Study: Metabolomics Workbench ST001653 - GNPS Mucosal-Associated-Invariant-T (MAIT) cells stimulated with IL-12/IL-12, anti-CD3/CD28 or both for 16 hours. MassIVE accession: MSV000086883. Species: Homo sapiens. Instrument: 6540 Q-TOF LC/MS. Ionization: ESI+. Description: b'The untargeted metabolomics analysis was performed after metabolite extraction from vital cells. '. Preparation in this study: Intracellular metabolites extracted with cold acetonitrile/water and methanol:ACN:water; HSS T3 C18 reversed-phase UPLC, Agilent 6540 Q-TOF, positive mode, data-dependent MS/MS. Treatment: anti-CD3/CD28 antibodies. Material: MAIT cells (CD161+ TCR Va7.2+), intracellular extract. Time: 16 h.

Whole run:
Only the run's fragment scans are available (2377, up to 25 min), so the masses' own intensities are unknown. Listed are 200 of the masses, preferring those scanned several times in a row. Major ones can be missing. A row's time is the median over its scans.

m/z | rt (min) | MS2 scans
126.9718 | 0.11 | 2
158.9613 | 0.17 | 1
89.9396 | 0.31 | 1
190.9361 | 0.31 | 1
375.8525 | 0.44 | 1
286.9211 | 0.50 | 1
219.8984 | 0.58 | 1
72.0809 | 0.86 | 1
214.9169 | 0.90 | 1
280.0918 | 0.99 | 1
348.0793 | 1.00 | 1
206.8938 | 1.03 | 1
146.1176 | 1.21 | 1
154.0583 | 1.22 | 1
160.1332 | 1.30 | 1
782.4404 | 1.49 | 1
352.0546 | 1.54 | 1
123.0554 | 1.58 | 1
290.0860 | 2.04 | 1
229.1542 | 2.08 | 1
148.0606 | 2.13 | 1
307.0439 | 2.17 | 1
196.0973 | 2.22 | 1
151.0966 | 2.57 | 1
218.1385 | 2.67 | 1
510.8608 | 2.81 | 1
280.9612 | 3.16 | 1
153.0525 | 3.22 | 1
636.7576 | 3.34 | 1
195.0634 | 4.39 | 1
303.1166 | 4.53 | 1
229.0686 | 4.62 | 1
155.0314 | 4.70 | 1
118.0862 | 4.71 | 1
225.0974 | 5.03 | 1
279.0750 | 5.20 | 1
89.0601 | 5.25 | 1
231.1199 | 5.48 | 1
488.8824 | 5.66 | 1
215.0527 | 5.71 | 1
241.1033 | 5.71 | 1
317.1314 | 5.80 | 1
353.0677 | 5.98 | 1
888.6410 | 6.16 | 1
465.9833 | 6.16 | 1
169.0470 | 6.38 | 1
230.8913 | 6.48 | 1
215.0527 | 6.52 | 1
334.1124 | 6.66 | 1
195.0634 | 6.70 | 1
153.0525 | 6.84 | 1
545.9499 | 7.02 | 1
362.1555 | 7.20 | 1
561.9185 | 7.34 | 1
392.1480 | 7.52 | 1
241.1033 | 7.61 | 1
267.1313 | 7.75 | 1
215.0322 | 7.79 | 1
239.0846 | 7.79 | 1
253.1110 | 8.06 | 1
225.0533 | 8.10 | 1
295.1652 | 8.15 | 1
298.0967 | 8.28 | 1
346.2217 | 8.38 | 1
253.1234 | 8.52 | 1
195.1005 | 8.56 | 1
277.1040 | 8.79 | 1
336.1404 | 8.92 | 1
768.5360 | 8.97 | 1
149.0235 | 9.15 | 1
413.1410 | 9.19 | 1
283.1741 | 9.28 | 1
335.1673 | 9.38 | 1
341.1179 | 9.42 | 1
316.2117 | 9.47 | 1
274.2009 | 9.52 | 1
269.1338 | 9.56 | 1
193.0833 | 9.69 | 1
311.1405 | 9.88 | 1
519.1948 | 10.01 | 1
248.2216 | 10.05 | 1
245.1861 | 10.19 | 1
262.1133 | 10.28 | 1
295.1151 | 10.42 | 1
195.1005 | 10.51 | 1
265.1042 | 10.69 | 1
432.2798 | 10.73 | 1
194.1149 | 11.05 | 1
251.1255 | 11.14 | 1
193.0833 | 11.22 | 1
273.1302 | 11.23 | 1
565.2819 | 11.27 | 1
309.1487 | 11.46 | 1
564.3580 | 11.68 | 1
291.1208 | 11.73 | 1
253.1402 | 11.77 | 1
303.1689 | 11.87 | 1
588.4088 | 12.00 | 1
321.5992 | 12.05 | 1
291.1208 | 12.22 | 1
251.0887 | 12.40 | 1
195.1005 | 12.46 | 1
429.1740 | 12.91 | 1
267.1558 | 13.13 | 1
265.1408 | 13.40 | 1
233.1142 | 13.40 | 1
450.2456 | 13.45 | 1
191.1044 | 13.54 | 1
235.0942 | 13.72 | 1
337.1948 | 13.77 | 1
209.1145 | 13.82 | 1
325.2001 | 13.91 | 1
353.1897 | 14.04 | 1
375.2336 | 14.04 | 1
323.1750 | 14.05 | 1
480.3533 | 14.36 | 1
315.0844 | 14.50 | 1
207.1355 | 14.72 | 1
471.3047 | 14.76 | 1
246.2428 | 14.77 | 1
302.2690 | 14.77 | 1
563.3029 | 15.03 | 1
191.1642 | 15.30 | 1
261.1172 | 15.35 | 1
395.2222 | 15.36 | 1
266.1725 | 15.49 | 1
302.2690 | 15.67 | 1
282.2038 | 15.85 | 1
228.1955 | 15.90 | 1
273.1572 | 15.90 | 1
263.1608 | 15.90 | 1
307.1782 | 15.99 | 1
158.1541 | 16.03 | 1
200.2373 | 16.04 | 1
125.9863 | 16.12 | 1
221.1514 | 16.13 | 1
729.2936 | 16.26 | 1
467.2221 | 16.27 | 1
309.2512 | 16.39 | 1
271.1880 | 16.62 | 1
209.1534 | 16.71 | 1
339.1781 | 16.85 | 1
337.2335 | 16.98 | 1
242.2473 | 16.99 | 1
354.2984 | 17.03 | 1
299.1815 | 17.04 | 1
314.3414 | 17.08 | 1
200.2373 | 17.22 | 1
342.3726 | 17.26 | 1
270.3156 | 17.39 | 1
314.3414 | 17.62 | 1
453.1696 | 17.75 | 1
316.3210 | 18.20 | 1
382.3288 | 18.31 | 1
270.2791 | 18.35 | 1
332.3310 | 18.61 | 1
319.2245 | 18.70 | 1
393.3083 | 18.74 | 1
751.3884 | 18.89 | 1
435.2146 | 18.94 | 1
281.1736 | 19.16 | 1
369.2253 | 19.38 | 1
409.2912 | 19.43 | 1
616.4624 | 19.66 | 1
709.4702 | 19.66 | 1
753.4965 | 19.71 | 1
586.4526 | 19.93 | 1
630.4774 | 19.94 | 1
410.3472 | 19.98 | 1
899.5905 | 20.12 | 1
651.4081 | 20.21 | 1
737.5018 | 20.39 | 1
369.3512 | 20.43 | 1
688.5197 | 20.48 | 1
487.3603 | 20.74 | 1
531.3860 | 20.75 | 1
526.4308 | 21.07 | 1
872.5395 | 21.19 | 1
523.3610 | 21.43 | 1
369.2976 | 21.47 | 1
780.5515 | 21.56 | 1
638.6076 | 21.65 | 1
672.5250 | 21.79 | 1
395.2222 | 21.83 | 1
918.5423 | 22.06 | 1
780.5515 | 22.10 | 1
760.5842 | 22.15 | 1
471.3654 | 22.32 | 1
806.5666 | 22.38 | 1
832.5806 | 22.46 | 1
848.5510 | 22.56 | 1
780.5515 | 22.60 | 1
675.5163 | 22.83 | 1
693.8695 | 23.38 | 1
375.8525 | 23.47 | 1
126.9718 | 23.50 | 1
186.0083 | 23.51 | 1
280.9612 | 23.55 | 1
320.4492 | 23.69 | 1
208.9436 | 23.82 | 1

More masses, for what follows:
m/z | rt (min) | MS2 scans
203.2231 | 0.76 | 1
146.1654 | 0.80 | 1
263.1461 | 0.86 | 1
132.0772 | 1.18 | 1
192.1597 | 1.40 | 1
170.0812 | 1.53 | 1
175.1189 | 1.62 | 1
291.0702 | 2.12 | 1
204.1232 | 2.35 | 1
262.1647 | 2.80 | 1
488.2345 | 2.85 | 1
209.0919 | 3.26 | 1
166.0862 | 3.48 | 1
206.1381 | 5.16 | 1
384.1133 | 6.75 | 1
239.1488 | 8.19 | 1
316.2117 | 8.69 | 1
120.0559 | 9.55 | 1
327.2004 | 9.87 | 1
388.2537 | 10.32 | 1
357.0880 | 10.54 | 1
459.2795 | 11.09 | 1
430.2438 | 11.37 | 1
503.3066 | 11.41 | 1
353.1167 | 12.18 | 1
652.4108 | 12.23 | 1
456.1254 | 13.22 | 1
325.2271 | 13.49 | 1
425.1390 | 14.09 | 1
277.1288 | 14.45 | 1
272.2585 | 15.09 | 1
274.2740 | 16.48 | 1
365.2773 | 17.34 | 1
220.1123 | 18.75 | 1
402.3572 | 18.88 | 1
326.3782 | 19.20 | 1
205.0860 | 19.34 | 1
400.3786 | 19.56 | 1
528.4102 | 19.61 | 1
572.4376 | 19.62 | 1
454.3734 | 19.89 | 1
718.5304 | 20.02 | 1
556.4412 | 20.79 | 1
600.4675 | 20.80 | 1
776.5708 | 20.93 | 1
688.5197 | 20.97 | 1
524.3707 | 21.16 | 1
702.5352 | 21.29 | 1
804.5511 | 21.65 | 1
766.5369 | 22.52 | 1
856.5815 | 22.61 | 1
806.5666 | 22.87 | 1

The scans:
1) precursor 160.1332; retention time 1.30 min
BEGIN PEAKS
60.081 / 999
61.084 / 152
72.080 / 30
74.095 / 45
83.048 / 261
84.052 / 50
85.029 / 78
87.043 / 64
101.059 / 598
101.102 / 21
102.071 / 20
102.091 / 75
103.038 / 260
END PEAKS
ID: Tentatively (2-hydroxy-4-oxopentyl)-trimethylazanium, CC(=O)CC(O)C[N+](C)(C)C (C8H18NO2, [M]+).
Chance of each structure:
  (2-hydroxy-4-oxopentyl)-trimethylazanium, CC(=O)CC(O)C[N+](C)(C)C as [M]+ 54%
  4-aminovaleric acid betaine, CC(CCC(=O)[O-])[N+](C)(C)C as [M+H]+ 4%
  other 42%
Peaks:
  60.081 = C3H10N+
  83.048 = C5H7O+
  85.029 = C4H5O2+
  101.059 = C5H9O2+ (loss of C3H9N)
  102.091 = C5H12NO+ (loss of C3H6O)

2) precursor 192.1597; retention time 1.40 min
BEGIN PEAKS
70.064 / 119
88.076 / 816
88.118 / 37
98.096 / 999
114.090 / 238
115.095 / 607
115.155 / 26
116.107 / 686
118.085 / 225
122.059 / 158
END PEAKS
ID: Tentatively Triisopropanolamine, CC(O)CN(CC(C)O)CC(C)O (C9H21NO3, [M+H]+).
Chance of each structure for C9H21NO3 [M+H]+:
  Triisopropanolamine, CC(O)CN(CC(C)O)CC(C)O 69%
  1-[3-(2-methoxyethoxy)propylamino]propan-2-ol, COCCOCCCNCC(C)O 5%
  other 26%
Peaks:
  70.064 = C4H8N+
  88.076 = C4H10NO+
  98.096 = C6H12N+
  116.107 = C6H14NO+ (loss of C3H8O2)

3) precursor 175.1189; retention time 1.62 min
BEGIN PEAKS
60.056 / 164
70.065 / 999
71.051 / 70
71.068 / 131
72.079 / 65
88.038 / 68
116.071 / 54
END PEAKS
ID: Neutral formula C6H14N4O2 ([M+H]+); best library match Arginine, SMILES N=C(N)NCCCC(N)C(=O)O. (Organic acids and derivatives / Carboxylic acids and derivatives).
Peaks:
  70.065 = C4H8N+
  116.071 = C5H10NO2+ (loss of CH5N3)

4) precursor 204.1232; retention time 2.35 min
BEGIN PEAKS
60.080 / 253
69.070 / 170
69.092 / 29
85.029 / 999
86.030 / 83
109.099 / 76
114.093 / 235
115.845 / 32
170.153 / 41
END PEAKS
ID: Tentatively Acetylcarnitine, CC(=O)OC(CC(=O)O)C[N+](C)(C)C (C9H18NO4, [M]+).

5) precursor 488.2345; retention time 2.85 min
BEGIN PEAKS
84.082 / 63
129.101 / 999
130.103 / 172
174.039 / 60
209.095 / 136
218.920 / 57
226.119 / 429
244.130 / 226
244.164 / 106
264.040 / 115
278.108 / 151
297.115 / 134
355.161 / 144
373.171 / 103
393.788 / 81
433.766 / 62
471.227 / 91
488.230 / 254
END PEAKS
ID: Tentatively Ac-SDKP, CC(=O)NC(CO)C(=O)NC(CC(=O)O)C(=O)NC(CCCCN)C(=O)N1CCCC1C(=O)O or a related isomer (C20H33N5O9, [M+H]+). Likely class: Polypeptides.
Peaks:
  174.039 = C6H8NO5+
  209.095 = C13H11N3+•
  226.119 = C10H16N3O3+
  244.164 = C11H22N3O3+
  278.108 = C8H16N5O6+
  355.161 = C15H23N4O6+
  373.171 = C15H25N4O7+
  488.230 = C20H34N5O9+ precursor

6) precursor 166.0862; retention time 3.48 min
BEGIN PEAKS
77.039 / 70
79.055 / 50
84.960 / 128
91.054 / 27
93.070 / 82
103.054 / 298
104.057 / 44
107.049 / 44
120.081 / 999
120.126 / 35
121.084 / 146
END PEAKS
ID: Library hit: Phenylalanine; C9H11NO2; [M+H]+; NC(Cc1ccccc1)C(=O)O. (Organic acids and derivatives > Carboxylic acids and derivatives).
Peaks:
  77.039 = C6H5+ phenyl
  79.055 = C6H7+ (loss of C3H5NO2)
  91.054 = C7H7+ benzyl/tropylium
  93.070 = C7H9+ (loss of C2H3NO2)
  103.054 = C8H7+ (loss of CH5NO2)
  107.049 = C7H7O+ (loss of C2H5NO)
  120.081 = C8H10N+ phenylalanine immonium

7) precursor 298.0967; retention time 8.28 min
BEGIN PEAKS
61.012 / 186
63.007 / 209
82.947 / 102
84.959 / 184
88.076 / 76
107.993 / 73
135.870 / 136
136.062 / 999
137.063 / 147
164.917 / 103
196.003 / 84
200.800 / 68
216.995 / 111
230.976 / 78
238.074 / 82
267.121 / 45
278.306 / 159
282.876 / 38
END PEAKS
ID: Tentatively 5'-methylthioadenosine, CSCC1OC(n2cnc3c(N)ncnc32)C(O)C1O (C11H15N5O3S, [M+H]+).

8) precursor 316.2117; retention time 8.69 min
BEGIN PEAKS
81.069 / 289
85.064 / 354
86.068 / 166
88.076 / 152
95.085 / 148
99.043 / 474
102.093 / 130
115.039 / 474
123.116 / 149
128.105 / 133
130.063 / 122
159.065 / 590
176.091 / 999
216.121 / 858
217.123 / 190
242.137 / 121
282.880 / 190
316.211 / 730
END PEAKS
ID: Tentatively COC(=O)CCC(=O)OCCN1C(C)(C)CC(O)CC1(C)C (C16H29NO5, [M+H]+).
Chance of each structure for C16H29NO5 [M+H]+:
  COC(=O)CCC(=O)OCCN1C(C)(C)CC(O)CC1(C)C 59%
  C=C(CC(=O)OC)OOCCN1C(C)(C)CC(O)CC1(C)C 6%
  COC(=O)CCC(=O)OCCN1C(C)(C)CCC(O)C1(C)C 3%
  other 32%
Peaks:
  81.069 = C6H9+
  85.064 = C5H9O+
  88.076 = C4H10NO+
  95.085 = C7H11+
  115.039 = C5H7O3+
  123.116 = C9H15+
  159.065 = C7H11O4+
  176.091 = C7H14NO4+
  242.137 = C12H20NO4+ (loss of C4H10O)
  316.211 = C16H30NO5+ precursor

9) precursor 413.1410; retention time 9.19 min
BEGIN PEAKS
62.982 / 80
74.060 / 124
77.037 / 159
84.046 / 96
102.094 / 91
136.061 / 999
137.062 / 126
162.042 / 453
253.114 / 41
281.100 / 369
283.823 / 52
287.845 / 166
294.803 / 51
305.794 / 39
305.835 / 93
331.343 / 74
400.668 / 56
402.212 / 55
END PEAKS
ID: Tentatively N6-Threonylcarbamoyladenosine, CC(O)C(NC(=O)Nc1ncnc2c1ncn2C1OC(CO)C(O)C1O)C(=O)O (C15H20N6O8, [M+H]+). Likely class: Purine nucleosides.
Chance of each structure for C15H20N6O8 [M+H]+:
  N6-Threonylcarbamoyladenosine, CC(O)C(NC(=O)Nc1ncnc2c1ncn2C1OC(CO)C(O)C1O)C(=O)O 60%
  CC(O)C(NC(=O)Nc1ncnc2c1ncn2C1(CO)OCC(O)C1O)C(=O)O 5%
  CC(O)C(NC(=O)Nc1ncnc2c1ncn2C1(O)COC(CO)C1O)C(=O)O 3%
  other 32%
Peaks:
  74.060 = C3H8NO+
  162.042 = C8H6N2O2+•
  253.114 = C7H17N4O6+
  281.100 = C10H13N6O4+

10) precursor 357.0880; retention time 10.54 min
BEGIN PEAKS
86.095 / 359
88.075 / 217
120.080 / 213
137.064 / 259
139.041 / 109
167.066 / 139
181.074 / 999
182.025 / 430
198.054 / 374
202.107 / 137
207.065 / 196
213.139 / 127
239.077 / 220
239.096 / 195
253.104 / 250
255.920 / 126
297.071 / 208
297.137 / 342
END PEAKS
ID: Tentatively Penicillin G, CC1(C)SC2C(NC(=O)Cc3ccccc3)C(=O)N2C1C(=O)O or a related isomer (C16H18N2O4S, [M+Na]+).
Peaks:
  88.075 = C4H10NO+
  120.080 = C8H10N+
  181.074 = C10H10N2Na+
  182.025 = C6H9NNaO2S+
  198.054 = C12H8NO2+
  207.065 = C11H11O4+
  213.139 = C14H17N2+
  239.077 = C15H13NS+•

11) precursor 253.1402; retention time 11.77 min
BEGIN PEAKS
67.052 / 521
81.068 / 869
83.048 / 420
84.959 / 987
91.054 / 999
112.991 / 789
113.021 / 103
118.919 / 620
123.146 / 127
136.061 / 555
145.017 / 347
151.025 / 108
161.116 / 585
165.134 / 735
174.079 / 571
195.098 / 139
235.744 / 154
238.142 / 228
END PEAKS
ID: Tentatively Dodecanedioic acid, O=C(O)CCCCCCCCCCC(=O)O or a related isomer (C12H22O4, [M+Na]+). Some main peaks are unassigned, so the spectrum may be mixed.

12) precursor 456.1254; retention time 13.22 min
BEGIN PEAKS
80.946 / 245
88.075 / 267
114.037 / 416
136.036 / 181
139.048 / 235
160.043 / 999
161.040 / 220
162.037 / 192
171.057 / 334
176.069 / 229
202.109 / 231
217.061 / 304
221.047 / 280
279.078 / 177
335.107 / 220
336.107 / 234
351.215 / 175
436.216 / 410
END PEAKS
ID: Tentatively benzylpenicilloyl-cysteine, CC1(C)SC(C(NC(=O)Cc2ccccc2)C(=O)NC(CS)C(=O)O)NC1C(=O)O or a related isomer (C19H25N3O6S2, [M+H]+). Likely class: Carboxylic acids and derivatives. A better scan would help confirm this.
Peaks:
  80.946 = HOS2+
  88.075 = C4H10NO+
  114.037 = C5H8NS+
  160.043 = C6H10NO2S+
  162.037 = C9H8NS+
  217.061 = C11H9N2O3+
  279.078 = C16H11N2O3+
  335.107 = C16H19N2O4S+
  336.107 = C17H22NO2S2+

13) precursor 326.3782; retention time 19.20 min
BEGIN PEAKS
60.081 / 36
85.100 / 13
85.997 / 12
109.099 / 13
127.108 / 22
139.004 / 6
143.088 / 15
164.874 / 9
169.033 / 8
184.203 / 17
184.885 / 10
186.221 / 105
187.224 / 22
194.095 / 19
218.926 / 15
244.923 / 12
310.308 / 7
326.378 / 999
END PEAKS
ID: Tentatively Didecyl-dimethylammonium, CCCCCCCCCC[N+](C)(C)CCCCCCCCCC or a related isomer (C22H48N, [M]+).
Peaks:
  60.081 = C3H10N+
  85.100 = C6H13+
  186.221 = C12H28N+
  326.378 = C22H48N+ precursor

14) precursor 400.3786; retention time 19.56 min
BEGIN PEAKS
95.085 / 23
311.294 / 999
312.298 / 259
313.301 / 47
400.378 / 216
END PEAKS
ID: Tentatively 2-hydroxyethyl-dimethyl-(2-octadecanoyloxyethyl)azanium, CCCCCCCCCCCCCCCCCC(=O)OCC[N+](C)(C)CCO or a related isomer (C24H50NO3, [M]+).
Peaks:
  311.294 = C20H39O2+ (loss of C4H11NO)
  400.378 = C24H50NO3+ precursor

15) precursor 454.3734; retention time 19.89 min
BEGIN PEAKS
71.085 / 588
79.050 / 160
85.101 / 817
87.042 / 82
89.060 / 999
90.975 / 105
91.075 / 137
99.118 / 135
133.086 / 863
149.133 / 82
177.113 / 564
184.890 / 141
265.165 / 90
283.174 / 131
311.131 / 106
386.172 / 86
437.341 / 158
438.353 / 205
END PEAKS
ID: Tentatively CCCCCCCCCCCOCCOCCOCCOCCOCCOCCO or a related isomer (C23H48O7, [M+NH4]+).
Peaks:
  71.085 = C5H11+
  85.101 = C6H13+
  89.060 = C4H9O2+
  91.075 = C4H11O2+
  133.086 = C6H13O3+
  149.133 = C11H17+
  283.174 = C12H27O7+

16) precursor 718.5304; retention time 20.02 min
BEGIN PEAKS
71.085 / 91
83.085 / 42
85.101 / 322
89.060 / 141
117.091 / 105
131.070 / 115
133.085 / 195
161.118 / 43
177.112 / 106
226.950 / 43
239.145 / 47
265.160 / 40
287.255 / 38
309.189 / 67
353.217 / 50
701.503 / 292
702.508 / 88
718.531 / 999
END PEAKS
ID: Tentatively CCCCCCCCCCCOCCOCCOCCOCCOCCOCCOCCOCCOCCOCCOCCOCCO or a related isomer (C35H72O13, [M+NH4]+). Likely class: Organooxygen compounds.
Peaks:
  71.085 = C5H11+
  83.085 = C6H11+
  85.101 = C6H13+
  89.060 = C4H9O2+
  117.091 = C6H13O2+
  131.070 = C6H11O3+
  177.112 = C8H17O4+
  265.160 = C19H21O+
  309.189 = C14H29O7+
  353.217 = C16H33O8+
  701.503 = C35H73O13+ (loss of NH3)
  718.531 = C35H76NO13+ precursor

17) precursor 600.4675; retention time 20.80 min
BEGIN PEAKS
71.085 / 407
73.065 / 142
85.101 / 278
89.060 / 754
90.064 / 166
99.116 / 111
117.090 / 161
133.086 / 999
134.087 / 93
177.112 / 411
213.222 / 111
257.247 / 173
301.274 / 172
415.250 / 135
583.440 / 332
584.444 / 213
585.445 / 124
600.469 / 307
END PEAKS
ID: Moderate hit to Polidocanol, CCCCCCCCCCCCOCCOCCOCCOCCOCCOCCOCCOCCOCCO; C30H62O10 as [M+NH4]+. The formula is firmer than the structure. The spectrum does not place double bonds or branches. Class: Organooxygen compounds.
Peaks:
  71.085 = C5H11+
  73.065 = C4H9O+
  85.101 = C6H13+
  89.060 = C4H9O2+
  99.116 = C7H15+
  117.090 = C6H13O2+
  133.086 = C6H13O3+
  177.112 = C8H17O4+
  213.222 = C14H29O+
  257.247 = C16H33O2+
  301.274 = C18H37O3+
  583.440 = C30H63O10+ (loss of NH3)
  600.469 = C30H66NO10+ precursor

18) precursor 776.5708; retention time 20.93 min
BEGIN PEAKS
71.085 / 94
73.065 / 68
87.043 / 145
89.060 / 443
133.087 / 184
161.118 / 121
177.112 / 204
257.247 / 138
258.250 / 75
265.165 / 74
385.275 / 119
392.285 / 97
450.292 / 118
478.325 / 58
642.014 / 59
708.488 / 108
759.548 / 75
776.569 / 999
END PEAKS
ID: Tentatively CCCCCCCCCCCCOCCOCCOCCOCCOCCOCCOCCOCCOCCOCCOCCOCCOCCO or a related isomer (C38H78O14, [M+NH4]+).
Peaks:
  71.085 = C5H11+
  73.065 = C4H9O+
  87.043 = C4H7O2+
  89.060 = C4H9O2+
  161.118 = C8H17O3+
  177.112 = C8H17O4+
  257.247 = C16H33O2+
  265.165 = C12H25O6+
  385.275 = C25H37O3+
  759.548 = C38H79O14+ (loss of NH3)
  776.569 = C38H82NO14+ precursor

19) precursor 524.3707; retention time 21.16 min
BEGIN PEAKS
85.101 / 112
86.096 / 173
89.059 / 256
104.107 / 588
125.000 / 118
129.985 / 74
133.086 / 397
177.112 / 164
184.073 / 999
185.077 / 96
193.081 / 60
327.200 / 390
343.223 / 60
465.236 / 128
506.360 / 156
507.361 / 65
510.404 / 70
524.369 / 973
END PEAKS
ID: Level 3: LPC 18:0 | C26H54NO7P | [M+H]+.
Peaks:
  85.101 = C6H13+
  86.096 = C5H12N+
  104.107 = C5H14NO+
  125.000 = C2H6O4P+
  184.073 = C5H15NO4P+
  343.223 = C15H36O6P+
  506.360 = C26H53NO6P+ (loss of H2O)
  524.369 = C26H55NO7P+ precursor

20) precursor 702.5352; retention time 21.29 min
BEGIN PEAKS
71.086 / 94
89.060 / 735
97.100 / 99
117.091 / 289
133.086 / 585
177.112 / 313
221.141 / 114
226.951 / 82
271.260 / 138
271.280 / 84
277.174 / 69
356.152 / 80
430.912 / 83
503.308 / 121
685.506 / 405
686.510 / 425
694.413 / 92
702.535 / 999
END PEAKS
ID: Tentatively CCCCCCCCCCCCCOCCOCCOCCOCCOCCOCCOCCOCCOCCOCCOCCO or a related isomer (C35H72O12, [M+NH4]+). Likely class: Organooxygen compounds.
Chance of each structure for C35H72O12 [M+NH4]+:
  CCCCCCCCCCCCCOCCOCCOCCOCCOCCOCCOCCOCCOCCOCCOCCO 41%
  CC(C)CCCCCCCCCCOCCOCCOCCOCCOCCOCCOCCOCCOCCOCCOCCO 7%
  other 52%
Peaks:
  71.086 = C5H11+
  89.060 = C4H9O2+
  117.091 = C6H13O2+
  133.086 = C6H13O3+
  177.112 = C8H17O4+
  221.141 = C13H19NO2+•
  503.308 = C22H47O12+
  685.506 = C35H73O12+ (loss of NH3)
  702.535 = C35H76NO12+ precursor

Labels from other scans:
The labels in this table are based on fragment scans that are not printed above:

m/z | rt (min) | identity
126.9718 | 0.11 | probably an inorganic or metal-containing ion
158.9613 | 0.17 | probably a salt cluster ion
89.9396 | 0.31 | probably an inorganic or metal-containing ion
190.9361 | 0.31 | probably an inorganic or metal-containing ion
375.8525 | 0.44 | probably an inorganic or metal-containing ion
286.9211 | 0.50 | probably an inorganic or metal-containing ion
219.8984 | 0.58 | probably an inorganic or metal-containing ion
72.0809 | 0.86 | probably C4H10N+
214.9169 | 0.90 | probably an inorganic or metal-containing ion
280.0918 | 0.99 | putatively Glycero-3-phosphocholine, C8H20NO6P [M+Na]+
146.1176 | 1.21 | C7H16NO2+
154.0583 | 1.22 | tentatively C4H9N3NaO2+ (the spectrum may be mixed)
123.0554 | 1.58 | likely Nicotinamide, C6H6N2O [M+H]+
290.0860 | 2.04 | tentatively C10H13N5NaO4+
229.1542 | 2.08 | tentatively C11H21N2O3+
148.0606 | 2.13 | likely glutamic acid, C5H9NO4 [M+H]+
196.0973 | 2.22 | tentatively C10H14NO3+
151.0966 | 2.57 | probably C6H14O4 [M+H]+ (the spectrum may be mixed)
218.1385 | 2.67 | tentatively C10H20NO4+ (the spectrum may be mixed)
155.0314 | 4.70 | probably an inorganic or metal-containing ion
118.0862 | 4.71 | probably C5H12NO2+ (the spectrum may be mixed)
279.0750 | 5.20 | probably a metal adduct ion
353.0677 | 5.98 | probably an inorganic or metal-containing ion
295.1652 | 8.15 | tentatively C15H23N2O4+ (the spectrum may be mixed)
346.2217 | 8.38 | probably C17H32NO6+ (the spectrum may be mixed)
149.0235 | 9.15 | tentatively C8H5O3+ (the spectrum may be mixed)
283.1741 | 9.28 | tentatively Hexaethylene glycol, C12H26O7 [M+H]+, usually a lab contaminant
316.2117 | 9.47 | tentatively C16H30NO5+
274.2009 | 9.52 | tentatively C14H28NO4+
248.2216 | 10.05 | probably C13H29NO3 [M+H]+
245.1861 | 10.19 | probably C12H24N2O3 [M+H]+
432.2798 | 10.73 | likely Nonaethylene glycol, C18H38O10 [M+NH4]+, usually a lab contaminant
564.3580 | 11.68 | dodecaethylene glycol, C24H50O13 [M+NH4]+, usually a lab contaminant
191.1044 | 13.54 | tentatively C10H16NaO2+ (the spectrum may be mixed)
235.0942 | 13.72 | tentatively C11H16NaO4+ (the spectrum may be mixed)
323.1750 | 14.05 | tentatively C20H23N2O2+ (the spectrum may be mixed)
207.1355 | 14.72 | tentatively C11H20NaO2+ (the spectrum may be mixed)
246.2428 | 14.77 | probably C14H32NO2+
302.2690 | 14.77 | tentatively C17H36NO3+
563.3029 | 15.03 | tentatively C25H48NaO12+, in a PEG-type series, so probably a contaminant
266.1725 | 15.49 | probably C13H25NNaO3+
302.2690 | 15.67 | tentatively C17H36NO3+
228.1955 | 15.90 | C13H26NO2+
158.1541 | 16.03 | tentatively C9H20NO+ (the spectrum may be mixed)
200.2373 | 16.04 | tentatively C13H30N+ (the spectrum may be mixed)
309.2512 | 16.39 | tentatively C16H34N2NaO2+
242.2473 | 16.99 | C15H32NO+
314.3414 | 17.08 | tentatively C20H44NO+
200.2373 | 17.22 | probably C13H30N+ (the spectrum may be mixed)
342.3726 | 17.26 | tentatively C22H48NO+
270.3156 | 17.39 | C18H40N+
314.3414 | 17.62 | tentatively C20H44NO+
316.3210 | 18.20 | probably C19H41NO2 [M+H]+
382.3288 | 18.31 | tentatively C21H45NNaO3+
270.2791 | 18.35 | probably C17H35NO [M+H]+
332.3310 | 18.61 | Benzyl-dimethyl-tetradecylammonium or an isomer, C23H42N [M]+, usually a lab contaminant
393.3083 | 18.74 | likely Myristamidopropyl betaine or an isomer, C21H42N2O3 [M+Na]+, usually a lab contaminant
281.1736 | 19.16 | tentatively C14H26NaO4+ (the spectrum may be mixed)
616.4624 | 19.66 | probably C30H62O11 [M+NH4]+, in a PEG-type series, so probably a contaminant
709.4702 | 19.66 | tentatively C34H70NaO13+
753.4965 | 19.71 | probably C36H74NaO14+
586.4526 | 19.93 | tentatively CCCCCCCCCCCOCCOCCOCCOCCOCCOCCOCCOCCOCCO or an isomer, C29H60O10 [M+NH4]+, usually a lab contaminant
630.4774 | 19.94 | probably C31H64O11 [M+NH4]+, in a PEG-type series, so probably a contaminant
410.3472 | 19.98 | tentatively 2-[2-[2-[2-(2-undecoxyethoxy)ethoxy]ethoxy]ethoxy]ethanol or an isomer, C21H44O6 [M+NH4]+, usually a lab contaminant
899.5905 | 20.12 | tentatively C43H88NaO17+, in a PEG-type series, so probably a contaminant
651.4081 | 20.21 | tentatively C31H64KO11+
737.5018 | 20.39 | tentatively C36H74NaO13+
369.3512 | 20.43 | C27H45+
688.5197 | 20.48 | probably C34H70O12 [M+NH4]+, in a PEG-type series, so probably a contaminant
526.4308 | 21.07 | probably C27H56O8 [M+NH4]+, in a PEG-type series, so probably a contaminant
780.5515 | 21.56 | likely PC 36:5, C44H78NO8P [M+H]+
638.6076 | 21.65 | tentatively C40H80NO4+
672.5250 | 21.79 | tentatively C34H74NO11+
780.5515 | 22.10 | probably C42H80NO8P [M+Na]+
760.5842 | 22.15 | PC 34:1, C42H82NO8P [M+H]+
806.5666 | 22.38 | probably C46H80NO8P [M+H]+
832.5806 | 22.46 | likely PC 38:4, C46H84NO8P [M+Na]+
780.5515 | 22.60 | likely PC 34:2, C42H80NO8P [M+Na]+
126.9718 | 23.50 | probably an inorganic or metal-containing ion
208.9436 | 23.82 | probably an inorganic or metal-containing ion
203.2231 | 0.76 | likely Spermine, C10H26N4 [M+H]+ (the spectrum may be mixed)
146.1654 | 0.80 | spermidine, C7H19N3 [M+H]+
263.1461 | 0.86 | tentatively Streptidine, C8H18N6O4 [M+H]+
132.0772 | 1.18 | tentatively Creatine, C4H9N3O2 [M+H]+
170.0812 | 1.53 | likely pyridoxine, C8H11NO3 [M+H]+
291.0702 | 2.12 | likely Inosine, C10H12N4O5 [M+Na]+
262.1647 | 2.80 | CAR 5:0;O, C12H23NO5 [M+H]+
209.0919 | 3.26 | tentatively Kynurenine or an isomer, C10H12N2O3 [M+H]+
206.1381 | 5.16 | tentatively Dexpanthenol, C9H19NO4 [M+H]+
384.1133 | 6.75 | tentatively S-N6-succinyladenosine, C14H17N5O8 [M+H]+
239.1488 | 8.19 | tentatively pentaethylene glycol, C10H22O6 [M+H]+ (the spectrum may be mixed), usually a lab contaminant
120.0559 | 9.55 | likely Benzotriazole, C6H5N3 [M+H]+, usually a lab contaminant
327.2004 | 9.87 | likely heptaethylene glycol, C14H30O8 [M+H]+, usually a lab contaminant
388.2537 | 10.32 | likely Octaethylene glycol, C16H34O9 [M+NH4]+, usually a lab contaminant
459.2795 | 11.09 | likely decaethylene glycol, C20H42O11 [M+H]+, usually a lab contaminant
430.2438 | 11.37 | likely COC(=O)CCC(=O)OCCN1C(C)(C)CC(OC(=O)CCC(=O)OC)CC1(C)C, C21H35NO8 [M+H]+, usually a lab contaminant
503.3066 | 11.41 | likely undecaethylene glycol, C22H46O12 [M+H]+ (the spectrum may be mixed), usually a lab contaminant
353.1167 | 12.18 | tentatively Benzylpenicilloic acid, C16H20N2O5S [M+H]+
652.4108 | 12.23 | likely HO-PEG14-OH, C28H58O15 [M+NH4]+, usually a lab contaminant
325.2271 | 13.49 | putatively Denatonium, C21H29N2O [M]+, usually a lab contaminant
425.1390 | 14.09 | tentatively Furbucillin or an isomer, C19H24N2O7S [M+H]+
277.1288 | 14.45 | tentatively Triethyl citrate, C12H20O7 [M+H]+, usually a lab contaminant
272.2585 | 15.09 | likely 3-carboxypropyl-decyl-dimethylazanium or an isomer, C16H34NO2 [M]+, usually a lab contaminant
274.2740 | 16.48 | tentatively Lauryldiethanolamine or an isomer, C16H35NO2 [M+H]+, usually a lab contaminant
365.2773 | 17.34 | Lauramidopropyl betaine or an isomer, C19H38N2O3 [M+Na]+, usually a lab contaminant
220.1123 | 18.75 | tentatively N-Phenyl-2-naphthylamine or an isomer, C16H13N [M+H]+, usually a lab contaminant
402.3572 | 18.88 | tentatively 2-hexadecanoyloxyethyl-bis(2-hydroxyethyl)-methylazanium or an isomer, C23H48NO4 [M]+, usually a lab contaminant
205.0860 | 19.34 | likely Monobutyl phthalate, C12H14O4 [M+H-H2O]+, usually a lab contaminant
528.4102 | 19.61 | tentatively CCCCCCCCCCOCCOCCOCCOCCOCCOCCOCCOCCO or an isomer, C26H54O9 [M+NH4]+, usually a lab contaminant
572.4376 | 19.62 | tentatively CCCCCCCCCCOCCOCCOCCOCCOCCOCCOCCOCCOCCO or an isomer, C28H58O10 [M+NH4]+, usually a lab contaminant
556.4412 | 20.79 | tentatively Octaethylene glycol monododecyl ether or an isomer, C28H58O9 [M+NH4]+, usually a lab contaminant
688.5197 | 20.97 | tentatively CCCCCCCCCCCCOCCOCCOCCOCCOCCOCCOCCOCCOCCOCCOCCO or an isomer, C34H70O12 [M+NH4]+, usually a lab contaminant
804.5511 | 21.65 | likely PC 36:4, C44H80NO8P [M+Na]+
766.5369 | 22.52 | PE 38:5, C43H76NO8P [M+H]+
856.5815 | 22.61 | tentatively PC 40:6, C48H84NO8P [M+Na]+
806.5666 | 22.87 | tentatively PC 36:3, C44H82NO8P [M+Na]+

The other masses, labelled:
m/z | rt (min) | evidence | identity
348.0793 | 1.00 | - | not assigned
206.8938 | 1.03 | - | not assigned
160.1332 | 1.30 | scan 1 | tentatively (2-hydroxy-4-oxopentyl)-trimethylazanium, C8H18NO2 [M]+
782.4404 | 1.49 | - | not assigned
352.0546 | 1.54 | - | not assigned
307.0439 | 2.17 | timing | probably [M+K]+ of the molecule that gives 291.0702 (likely Inosine)
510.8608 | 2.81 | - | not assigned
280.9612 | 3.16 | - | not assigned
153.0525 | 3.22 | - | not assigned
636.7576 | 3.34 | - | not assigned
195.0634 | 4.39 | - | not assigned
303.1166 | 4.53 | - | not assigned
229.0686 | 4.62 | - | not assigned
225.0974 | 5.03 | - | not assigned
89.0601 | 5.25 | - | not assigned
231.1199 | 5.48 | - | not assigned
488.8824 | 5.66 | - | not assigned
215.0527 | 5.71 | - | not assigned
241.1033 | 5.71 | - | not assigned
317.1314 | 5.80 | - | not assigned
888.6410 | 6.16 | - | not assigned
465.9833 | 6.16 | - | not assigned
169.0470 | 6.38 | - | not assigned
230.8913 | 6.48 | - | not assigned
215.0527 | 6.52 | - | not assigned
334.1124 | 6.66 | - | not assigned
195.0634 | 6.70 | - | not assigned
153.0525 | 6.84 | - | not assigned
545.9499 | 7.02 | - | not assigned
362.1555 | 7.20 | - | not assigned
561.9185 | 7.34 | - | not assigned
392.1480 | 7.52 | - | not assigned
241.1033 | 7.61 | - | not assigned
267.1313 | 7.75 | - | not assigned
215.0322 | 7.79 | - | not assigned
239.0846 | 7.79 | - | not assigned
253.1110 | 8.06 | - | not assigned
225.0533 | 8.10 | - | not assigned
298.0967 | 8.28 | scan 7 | tentatively 5'-methylthioadenosine, C11H15N5O3S [M+H]+
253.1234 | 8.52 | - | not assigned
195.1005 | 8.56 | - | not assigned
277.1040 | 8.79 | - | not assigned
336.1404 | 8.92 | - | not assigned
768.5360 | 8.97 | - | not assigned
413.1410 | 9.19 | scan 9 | tentatively N6-Threonylcarbamoyladenosine, C15H20N6O8 [M+H]+
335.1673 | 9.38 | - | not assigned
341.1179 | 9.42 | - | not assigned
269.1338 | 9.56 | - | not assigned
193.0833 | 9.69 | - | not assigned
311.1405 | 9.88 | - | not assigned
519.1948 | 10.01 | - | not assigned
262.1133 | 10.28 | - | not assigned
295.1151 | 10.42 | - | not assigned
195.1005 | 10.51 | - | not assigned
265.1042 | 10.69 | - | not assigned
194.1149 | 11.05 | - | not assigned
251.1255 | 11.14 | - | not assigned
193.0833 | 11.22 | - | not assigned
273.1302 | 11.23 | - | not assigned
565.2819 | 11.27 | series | likely an ethoxylated polymer, one of a series 44.026 Da apart in neutral mass
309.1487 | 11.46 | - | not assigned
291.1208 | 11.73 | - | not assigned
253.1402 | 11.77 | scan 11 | tentatively Dodecanedioic acid or an isomer, C12H22O4 [M+Na]+ (the spectrum may be mixed)
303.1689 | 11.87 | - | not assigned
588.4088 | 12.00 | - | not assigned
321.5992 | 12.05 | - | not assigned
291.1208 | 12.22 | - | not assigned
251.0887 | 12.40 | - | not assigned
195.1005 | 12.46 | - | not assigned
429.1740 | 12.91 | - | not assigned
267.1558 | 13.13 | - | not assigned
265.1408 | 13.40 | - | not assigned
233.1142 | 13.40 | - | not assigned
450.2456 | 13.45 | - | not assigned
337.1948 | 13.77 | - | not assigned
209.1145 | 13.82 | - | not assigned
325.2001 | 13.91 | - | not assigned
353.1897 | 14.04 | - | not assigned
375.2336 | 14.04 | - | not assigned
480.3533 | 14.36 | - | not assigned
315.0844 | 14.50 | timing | probably [M+K]+ of the molecule that gives 277.1288 (tentatively Triethyl citrate), usually a lab contaminant
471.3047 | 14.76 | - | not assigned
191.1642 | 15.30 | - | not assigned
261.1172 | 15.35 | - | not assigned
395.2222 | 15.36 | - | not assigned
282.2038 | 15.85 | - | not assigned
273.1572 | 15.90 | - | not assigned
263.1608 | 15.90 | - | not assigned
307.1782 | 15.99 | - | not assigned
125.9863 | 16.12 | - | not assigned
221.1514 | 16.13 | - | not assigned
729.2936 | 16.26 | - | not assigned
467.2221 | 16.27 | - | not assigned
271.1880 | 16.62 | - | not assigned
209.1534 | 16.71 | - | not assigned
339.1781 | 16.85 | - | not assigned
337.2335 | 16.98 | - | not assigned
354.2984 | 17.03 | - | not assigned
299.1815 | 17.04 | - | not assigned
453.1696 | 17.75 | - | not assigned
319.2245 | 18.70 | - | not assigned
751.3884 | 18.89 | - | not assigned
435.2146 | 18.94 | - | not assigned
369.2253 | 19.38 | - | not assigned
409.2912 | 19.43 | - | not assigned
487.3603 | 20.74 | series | likely an ethoxylated polymer, one of a series 44.026 Da apart in neutral mass
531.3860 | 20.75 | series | likely an ethoxylated polymer, one of a series 44.026 Da apart in neutral mass
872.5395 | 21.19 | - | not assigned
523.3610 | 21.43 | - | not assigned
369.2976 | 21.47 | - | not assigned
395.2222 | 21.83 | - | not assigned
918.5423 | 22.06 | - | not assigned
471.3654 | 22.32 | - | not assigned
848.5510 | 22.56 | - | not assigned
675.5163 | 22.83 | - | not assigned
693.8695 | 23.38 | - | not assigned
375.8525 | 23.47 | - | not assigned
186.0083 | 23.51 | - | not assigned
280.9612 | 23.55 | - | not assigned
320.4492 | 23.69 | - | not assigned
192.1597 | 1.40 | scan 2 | tentatively Triisopropanolamine, C9H21NO3 [M+H]+, usually a lab contaminant
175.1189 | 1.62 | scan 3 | putatively Arginine, C6H14N4O2 [M+H]+
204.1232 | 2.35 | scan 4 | tentatively Acetylcarnitine, C9H18NO4 [M]+
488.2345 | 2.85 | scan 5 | tentatively Ac-SDKP or an isomer, C20H33N5O9 [M+H]+
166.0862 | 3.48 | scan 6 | putatively Phenylalanine, C9H11NO2 [M+H]+
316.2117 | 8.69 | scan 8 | tentatively COC(=O)CCC(=O)OCCN1C(C)(C)CC(O)CC1(C)C, C16H29NO5 [M+H]+, usually a lab contaminant
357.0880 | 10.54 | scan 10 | tentatively Penicillin G or an isomer, C16H18N2O4S [M+Na]+
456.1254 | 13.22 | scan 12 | tentatively benzylpenicilloyl-cysteine or an isomer, C19H25N3O6S2 [M+H]+
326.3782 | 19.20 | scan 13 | tentatively Didecyl-dimethylammonium or an isomer, C22H48N [M]+, usually a lab contaminant
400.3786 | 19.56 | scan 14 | tentatively 2-hydroxyethyl-dimethyl-(2-octadecanoyloxyethyl)azanium or an isomer, C24H50NO3 [M]+, usually a lab contaminant
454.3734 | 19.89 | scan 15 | tentatively CCCCCCCCCCCOCCOCCOCCOCCOCCOCCO or an isomer, C23H48O7 [M+NH4]+, usually a lab contaminant
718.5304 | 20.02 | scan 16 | tentatively CCCCCCCCCCCOCCOCCOCCOCCOCCOCCOCCOCCOCCOCCOCCOCCO or an isomer, C35H72O13 [M+NH4]+, usually a lab contaminant
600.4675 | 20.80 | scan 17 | tentatively Polidocanol or an isomer, C30H62O10 [M+NH4]+, usually a lab contaminant
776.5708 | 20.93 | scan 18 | tentatively CCCCCCCCCCCCOCCOCCOCCOCCOCCOCCOCCOCCOCCOCCOCCOCCOCCO or an isomer, C38H78O14 [M+NH4]+, usually a lab contaminant
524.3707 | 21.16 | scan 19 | LPC 18:0, C26H54NO7P [M+H]+
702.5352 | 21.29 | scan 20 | tentatively CCCCCCCCCCCCCOCCOCCOCCOCCOCCOCCOCCOCCOCCOCCOCCO or an isomer, C35H72O12 [M+NH4]+, usually a lab contaminant

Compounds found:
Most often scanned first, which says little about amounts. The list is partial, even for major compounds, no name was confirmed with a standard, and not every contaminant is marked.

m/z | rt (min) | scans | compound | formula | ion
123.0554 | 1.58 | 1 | likely Nicotinamide | C6H6N2O | [M+H]+
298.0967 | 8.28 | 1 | tentatively 5'-methylthioadenosine | C11H15N5O3S | [M+H]+
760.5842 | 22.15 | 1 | PC 34:1 | C42H82NO8P | [M+H]+
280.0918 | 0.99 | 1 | putatively Glycero-3-phosphocholine | C8H20NO6P | [M+Na]+
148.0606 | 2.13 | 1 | likely glutamic acid | C5H9NO4 | [M+H]+
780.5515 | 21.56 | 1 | likely PC 36:5 | C44H78NO8P | [M+H]+
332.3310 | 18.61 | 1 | Benzyl-dimethyl-tetradecylammonium or an isomer, usually a lab contaminant | C23H42N | [M]+
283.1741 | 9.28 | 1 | tentatively Hexaethylene glycol, usually a lab contaminant | C12H26O7 | [M+H]+
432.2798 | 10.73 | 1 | likely Nonaethylene glycol, usually a lab contaminant | C18H38O10 | [M+NH4]+
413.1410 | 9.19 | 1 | tentatively N6-Threonylcarbamoyladenosine | C15H20N6O8 | [M+H]+
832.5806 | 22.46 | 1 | likely PC 38:4 | C46H84NO8P | [M+Na]+
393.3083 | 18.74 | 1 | likely Myristamidopropyl betaine or an isomer, usually a lab contaminant | C21H42N2O3 | [M+Na]+
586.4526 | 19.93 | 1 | tentatively CCCCCCCCCCCOCCOCCOCCOCCOCCOCCOCCOCCOCCO or an isomer, usually a lab contaminant | C29H60O10 | [M+NH4]+
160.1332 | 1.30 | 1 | tentatively (2-hydroxy-4-oxopentyl)-trimethylazanium | C8H18NO2 | [M]+
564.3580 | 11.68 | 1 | dodecaethylene glycol, usually a lab contaminant | C24H50O13 | [M+NH4]+
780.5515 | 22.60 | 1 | likely PC 34:2 | C42H80NO8P | [M+Na]+
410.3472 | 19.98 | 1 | tentatively 2-[2-[2-[2-(2-undecoxyethoxy)ethoxy]ethoxy]ethoxy]ethanol or an isomer, usually a lab contaminant | C21H44O6 | [M+NH4]+
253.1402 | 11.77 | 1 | tentatively Dodecanedioic acid or an isomer (the spectrum may be mixed) | C12H22O4 | [M+Na]+
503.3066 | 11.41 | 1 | likely undecaethylene glycol (the spectrum may be mixed), usually a lab contaminant | C22H46O12 | [M+H]+
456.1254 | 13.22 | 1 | tentatively benzylpenicilloyl-cysteine or an isomer | C19H25N3O6S2 | [M+H]+
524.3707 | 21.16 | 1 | LPC 18:0 | C26H54NO7P | [M+H]+
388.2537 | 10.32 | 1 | likely Octaethylene glycol, usually a lab contaminant | C16H34O9 | [M+NH4]+
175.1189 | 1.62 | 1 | putatively Arginine | C6H14N4O2 | [M+H]+
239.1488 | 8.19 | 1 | tentatively pentaethylene glycol (the spectrum may be mixed), usually a lab contaminant | C10H22O6 | [M+H]+
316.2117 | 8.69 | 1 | tentatively COC(=O)CCC(=O)OCCN1C(C)(C)CC(O)CC1(C)C, usually a lab contaminant | C16H29NO5 | [M+H]+
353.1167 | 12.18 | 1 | tentatively Benzylpenicilloic acid | C16H20N2O5S | [M+H]+
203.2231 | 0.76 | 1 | likely Spermine (the spectrum may be mixed) | C10H26N4 | [M+H]+
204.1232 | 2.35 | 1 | tentatively Acetylcarnitine | C9H18NO4 | [M]+
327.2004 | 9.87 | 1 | likely heptaethylene glycol, usually a lab contaminant | C14H30O8 | [M+H]+
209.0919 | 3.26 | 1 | tentatively Kynurenine or an isomer | C10H12N2O3 | [M+H]+
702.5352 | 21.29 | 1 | tentatively CCCCCCCCCCCCCOCCOCCOCCOCCOCCOCCOCCOCCOCCOCCOCCO or an isomer, usually a lab contaminant | C35H72O12 | [M+NH4]+
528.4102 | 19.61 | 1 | tentatively CCCCCCCCCCOCCOCCOCCOCCOCCOCCOCCOCCO or an isomer, usually a lab contaminant | C26H54O9 | [M+NH4]+
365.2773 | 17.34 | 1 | Lauramidopropyl betaine or an isomer, usually a lab contaminant | C19H38N2O3 | [M+Na]+
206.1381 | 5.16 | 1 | tentatively Dexpanthenol | C9H19NO4 | [M+H]+
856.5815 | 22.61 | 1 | tentatively PC 40:6 | C48H84NO8P | [M+Na]+
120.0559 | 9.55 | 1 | likely Benzotriazole, usually a lab contaminant | C6H5N3 | [M+H]+
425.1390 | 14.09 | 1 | tentatively Furbucillin or an isomer | C19H24N2O7S | [M+H]+
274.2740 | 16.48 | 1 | tentatively Lauryldiethanolamine or an isomer, usually a lab contaminant | C16H35NO2 | [M+H]+
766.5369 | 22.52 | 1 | PE 38:5 | C43H76NO8P | [M+H]+
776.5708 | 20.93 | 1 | tentatively CCCCCCCCCCCCOCCOCCOCCOCCOCCOCCOCCOCCOCCOCCOCCOCCOCCO or an isomer, usually a lab contaminant | C38H78O14 | [M+NH4]+
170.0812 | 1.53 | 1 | likely pyridoxine | C8H11NO3 | [M+H]+
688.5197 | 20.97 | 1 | tentatively CCCCCCCCCCCCOCCOCCOCCOCCOCCOCCOCCOCCOCCOCCOCCO or an isomer, usually a lab contaminant | C34H70O12 | [M+NH4]+
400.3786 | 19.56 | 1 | tentatively 2-hydroxyethyl-dimethyl-(2-octadecanoyloxyethyl)azanium or an isomer, usually a lab contaminant | C24H50NO3 | [M]+
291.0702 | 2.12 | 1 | likely Inosine | C10H12N4O5 | [M+Na]+
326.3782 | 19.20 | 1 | tentatively Didecyl-dimethylammonium or an isomer, usually a lab contaminant | C22H48N | [M]+
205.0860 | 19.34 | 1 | likely Monobutyl phthalate, usually a lab contaminant | C12H14O4 | [M+H-H2O]+
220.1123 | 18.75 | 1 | tentatively N-Phenyl-2-naphthylamine or an isomer, usually a lab contaminant | C16H13N | [M+H]+
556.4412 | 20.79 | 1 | tentatively Octaethylene glycol monododecyl ether or an isomer, usually a lab contaminant | C28H58O9 | [M+NH4]+
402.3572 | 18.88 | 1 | tentatively 2-hexadecanoyloxyethyl-bis(2-hydroxyethyl)-methylazanium or an isomer, usually a lab contaminant | C23H48NO4 | [M]+
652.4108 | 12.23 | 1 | likely HO-PEG14-OH, usually a lab contaminant | C28H58O15 | [M+NH4]+
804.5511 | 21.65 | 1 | likely PC 36:4 | C44H80NO8P | [M+Na]+
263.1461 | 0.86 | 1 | tentatively Streptidine | C8H18N6O4 | [M+H]+
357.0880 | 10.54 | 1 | tentatively Penicillin G or an isomer | C16H18N2O4S | [M+Na]+
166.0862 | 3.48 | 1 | putatively Phenylalanine | C9H11NO2 | [M+H]+
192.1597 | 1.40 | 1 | tentatively Triisopropanolamine, usually a lab contaminant | C9H21NO3 | [M+H]+
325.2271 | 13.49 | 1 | putatively Denatonium, usually a lab contaminant | C21H29N2O | [M]+
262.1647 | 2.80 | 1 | CAR 5:0;O | C12H23NO5 | [M+H]+
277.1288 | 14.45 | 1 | tentatively Triethyl citrate, usually a lab contaminant | C12H20O7 | [M+H]+
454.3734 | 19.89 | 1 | tentatively CCCCCCCCCCCOCCOCCOCCOCCOCCOCCO or an isomer, usually a lab contaminant | C23H48O7 | [M+NH4]+
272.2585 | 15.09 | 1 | likely 3-carboxypropyl-decyl-dimethylazanium or an isomer, usually a lab contaminant | C16H34NO2 | [M]+
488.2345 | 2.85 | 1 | tentatively Ac-SDKP or an isomer | C20H33N5O9 | [M+H]+
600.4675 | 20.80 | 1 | tentatively Polidocanol or an isomer, usually a lab contaminant | C30H62O10 | [M+NH4]+
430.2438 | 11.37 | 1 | likely COC(=O)CCC(=O)OCCN1C(C)(C)CC(OC(=O)CCC(=O)OC)CC1(C)C, usually a lab contaminant | C21H35NO8 | [M+H]+
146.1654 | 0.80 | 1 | spermidine | C7H19N3 | [M+H]+
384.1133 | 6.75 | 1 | tentatively S-N6-succinyladenosine | C14H17N5O8 | [M+H]+
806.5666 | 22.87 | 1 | tentatively PC 36:3 | C44H82NO8P | [M+Na]+
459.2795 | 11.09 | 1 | likely decaethylene glycol, usually a lab contaminant | C20H42O11 | [M+H]+
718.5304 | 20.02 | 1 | tentatively CCCCCCCCCCCOCCOCCOCCOCCOCCOCCOCCOCCOCCOCCOCCOCCO or an isomer, usually a lab contaminant | C35H72O13 | [M+NH4]+
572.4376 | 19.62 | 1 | tentatively CCCCCCCCCCOCCOCCOCCOCCOCCOCCOCCOCCOCCO or an isomer, usually a lab contaminant | C28H58O10 | [M+NH4]+
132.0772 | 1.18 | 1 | tentatively Creatine | C4H9N3O2 | [M+H]+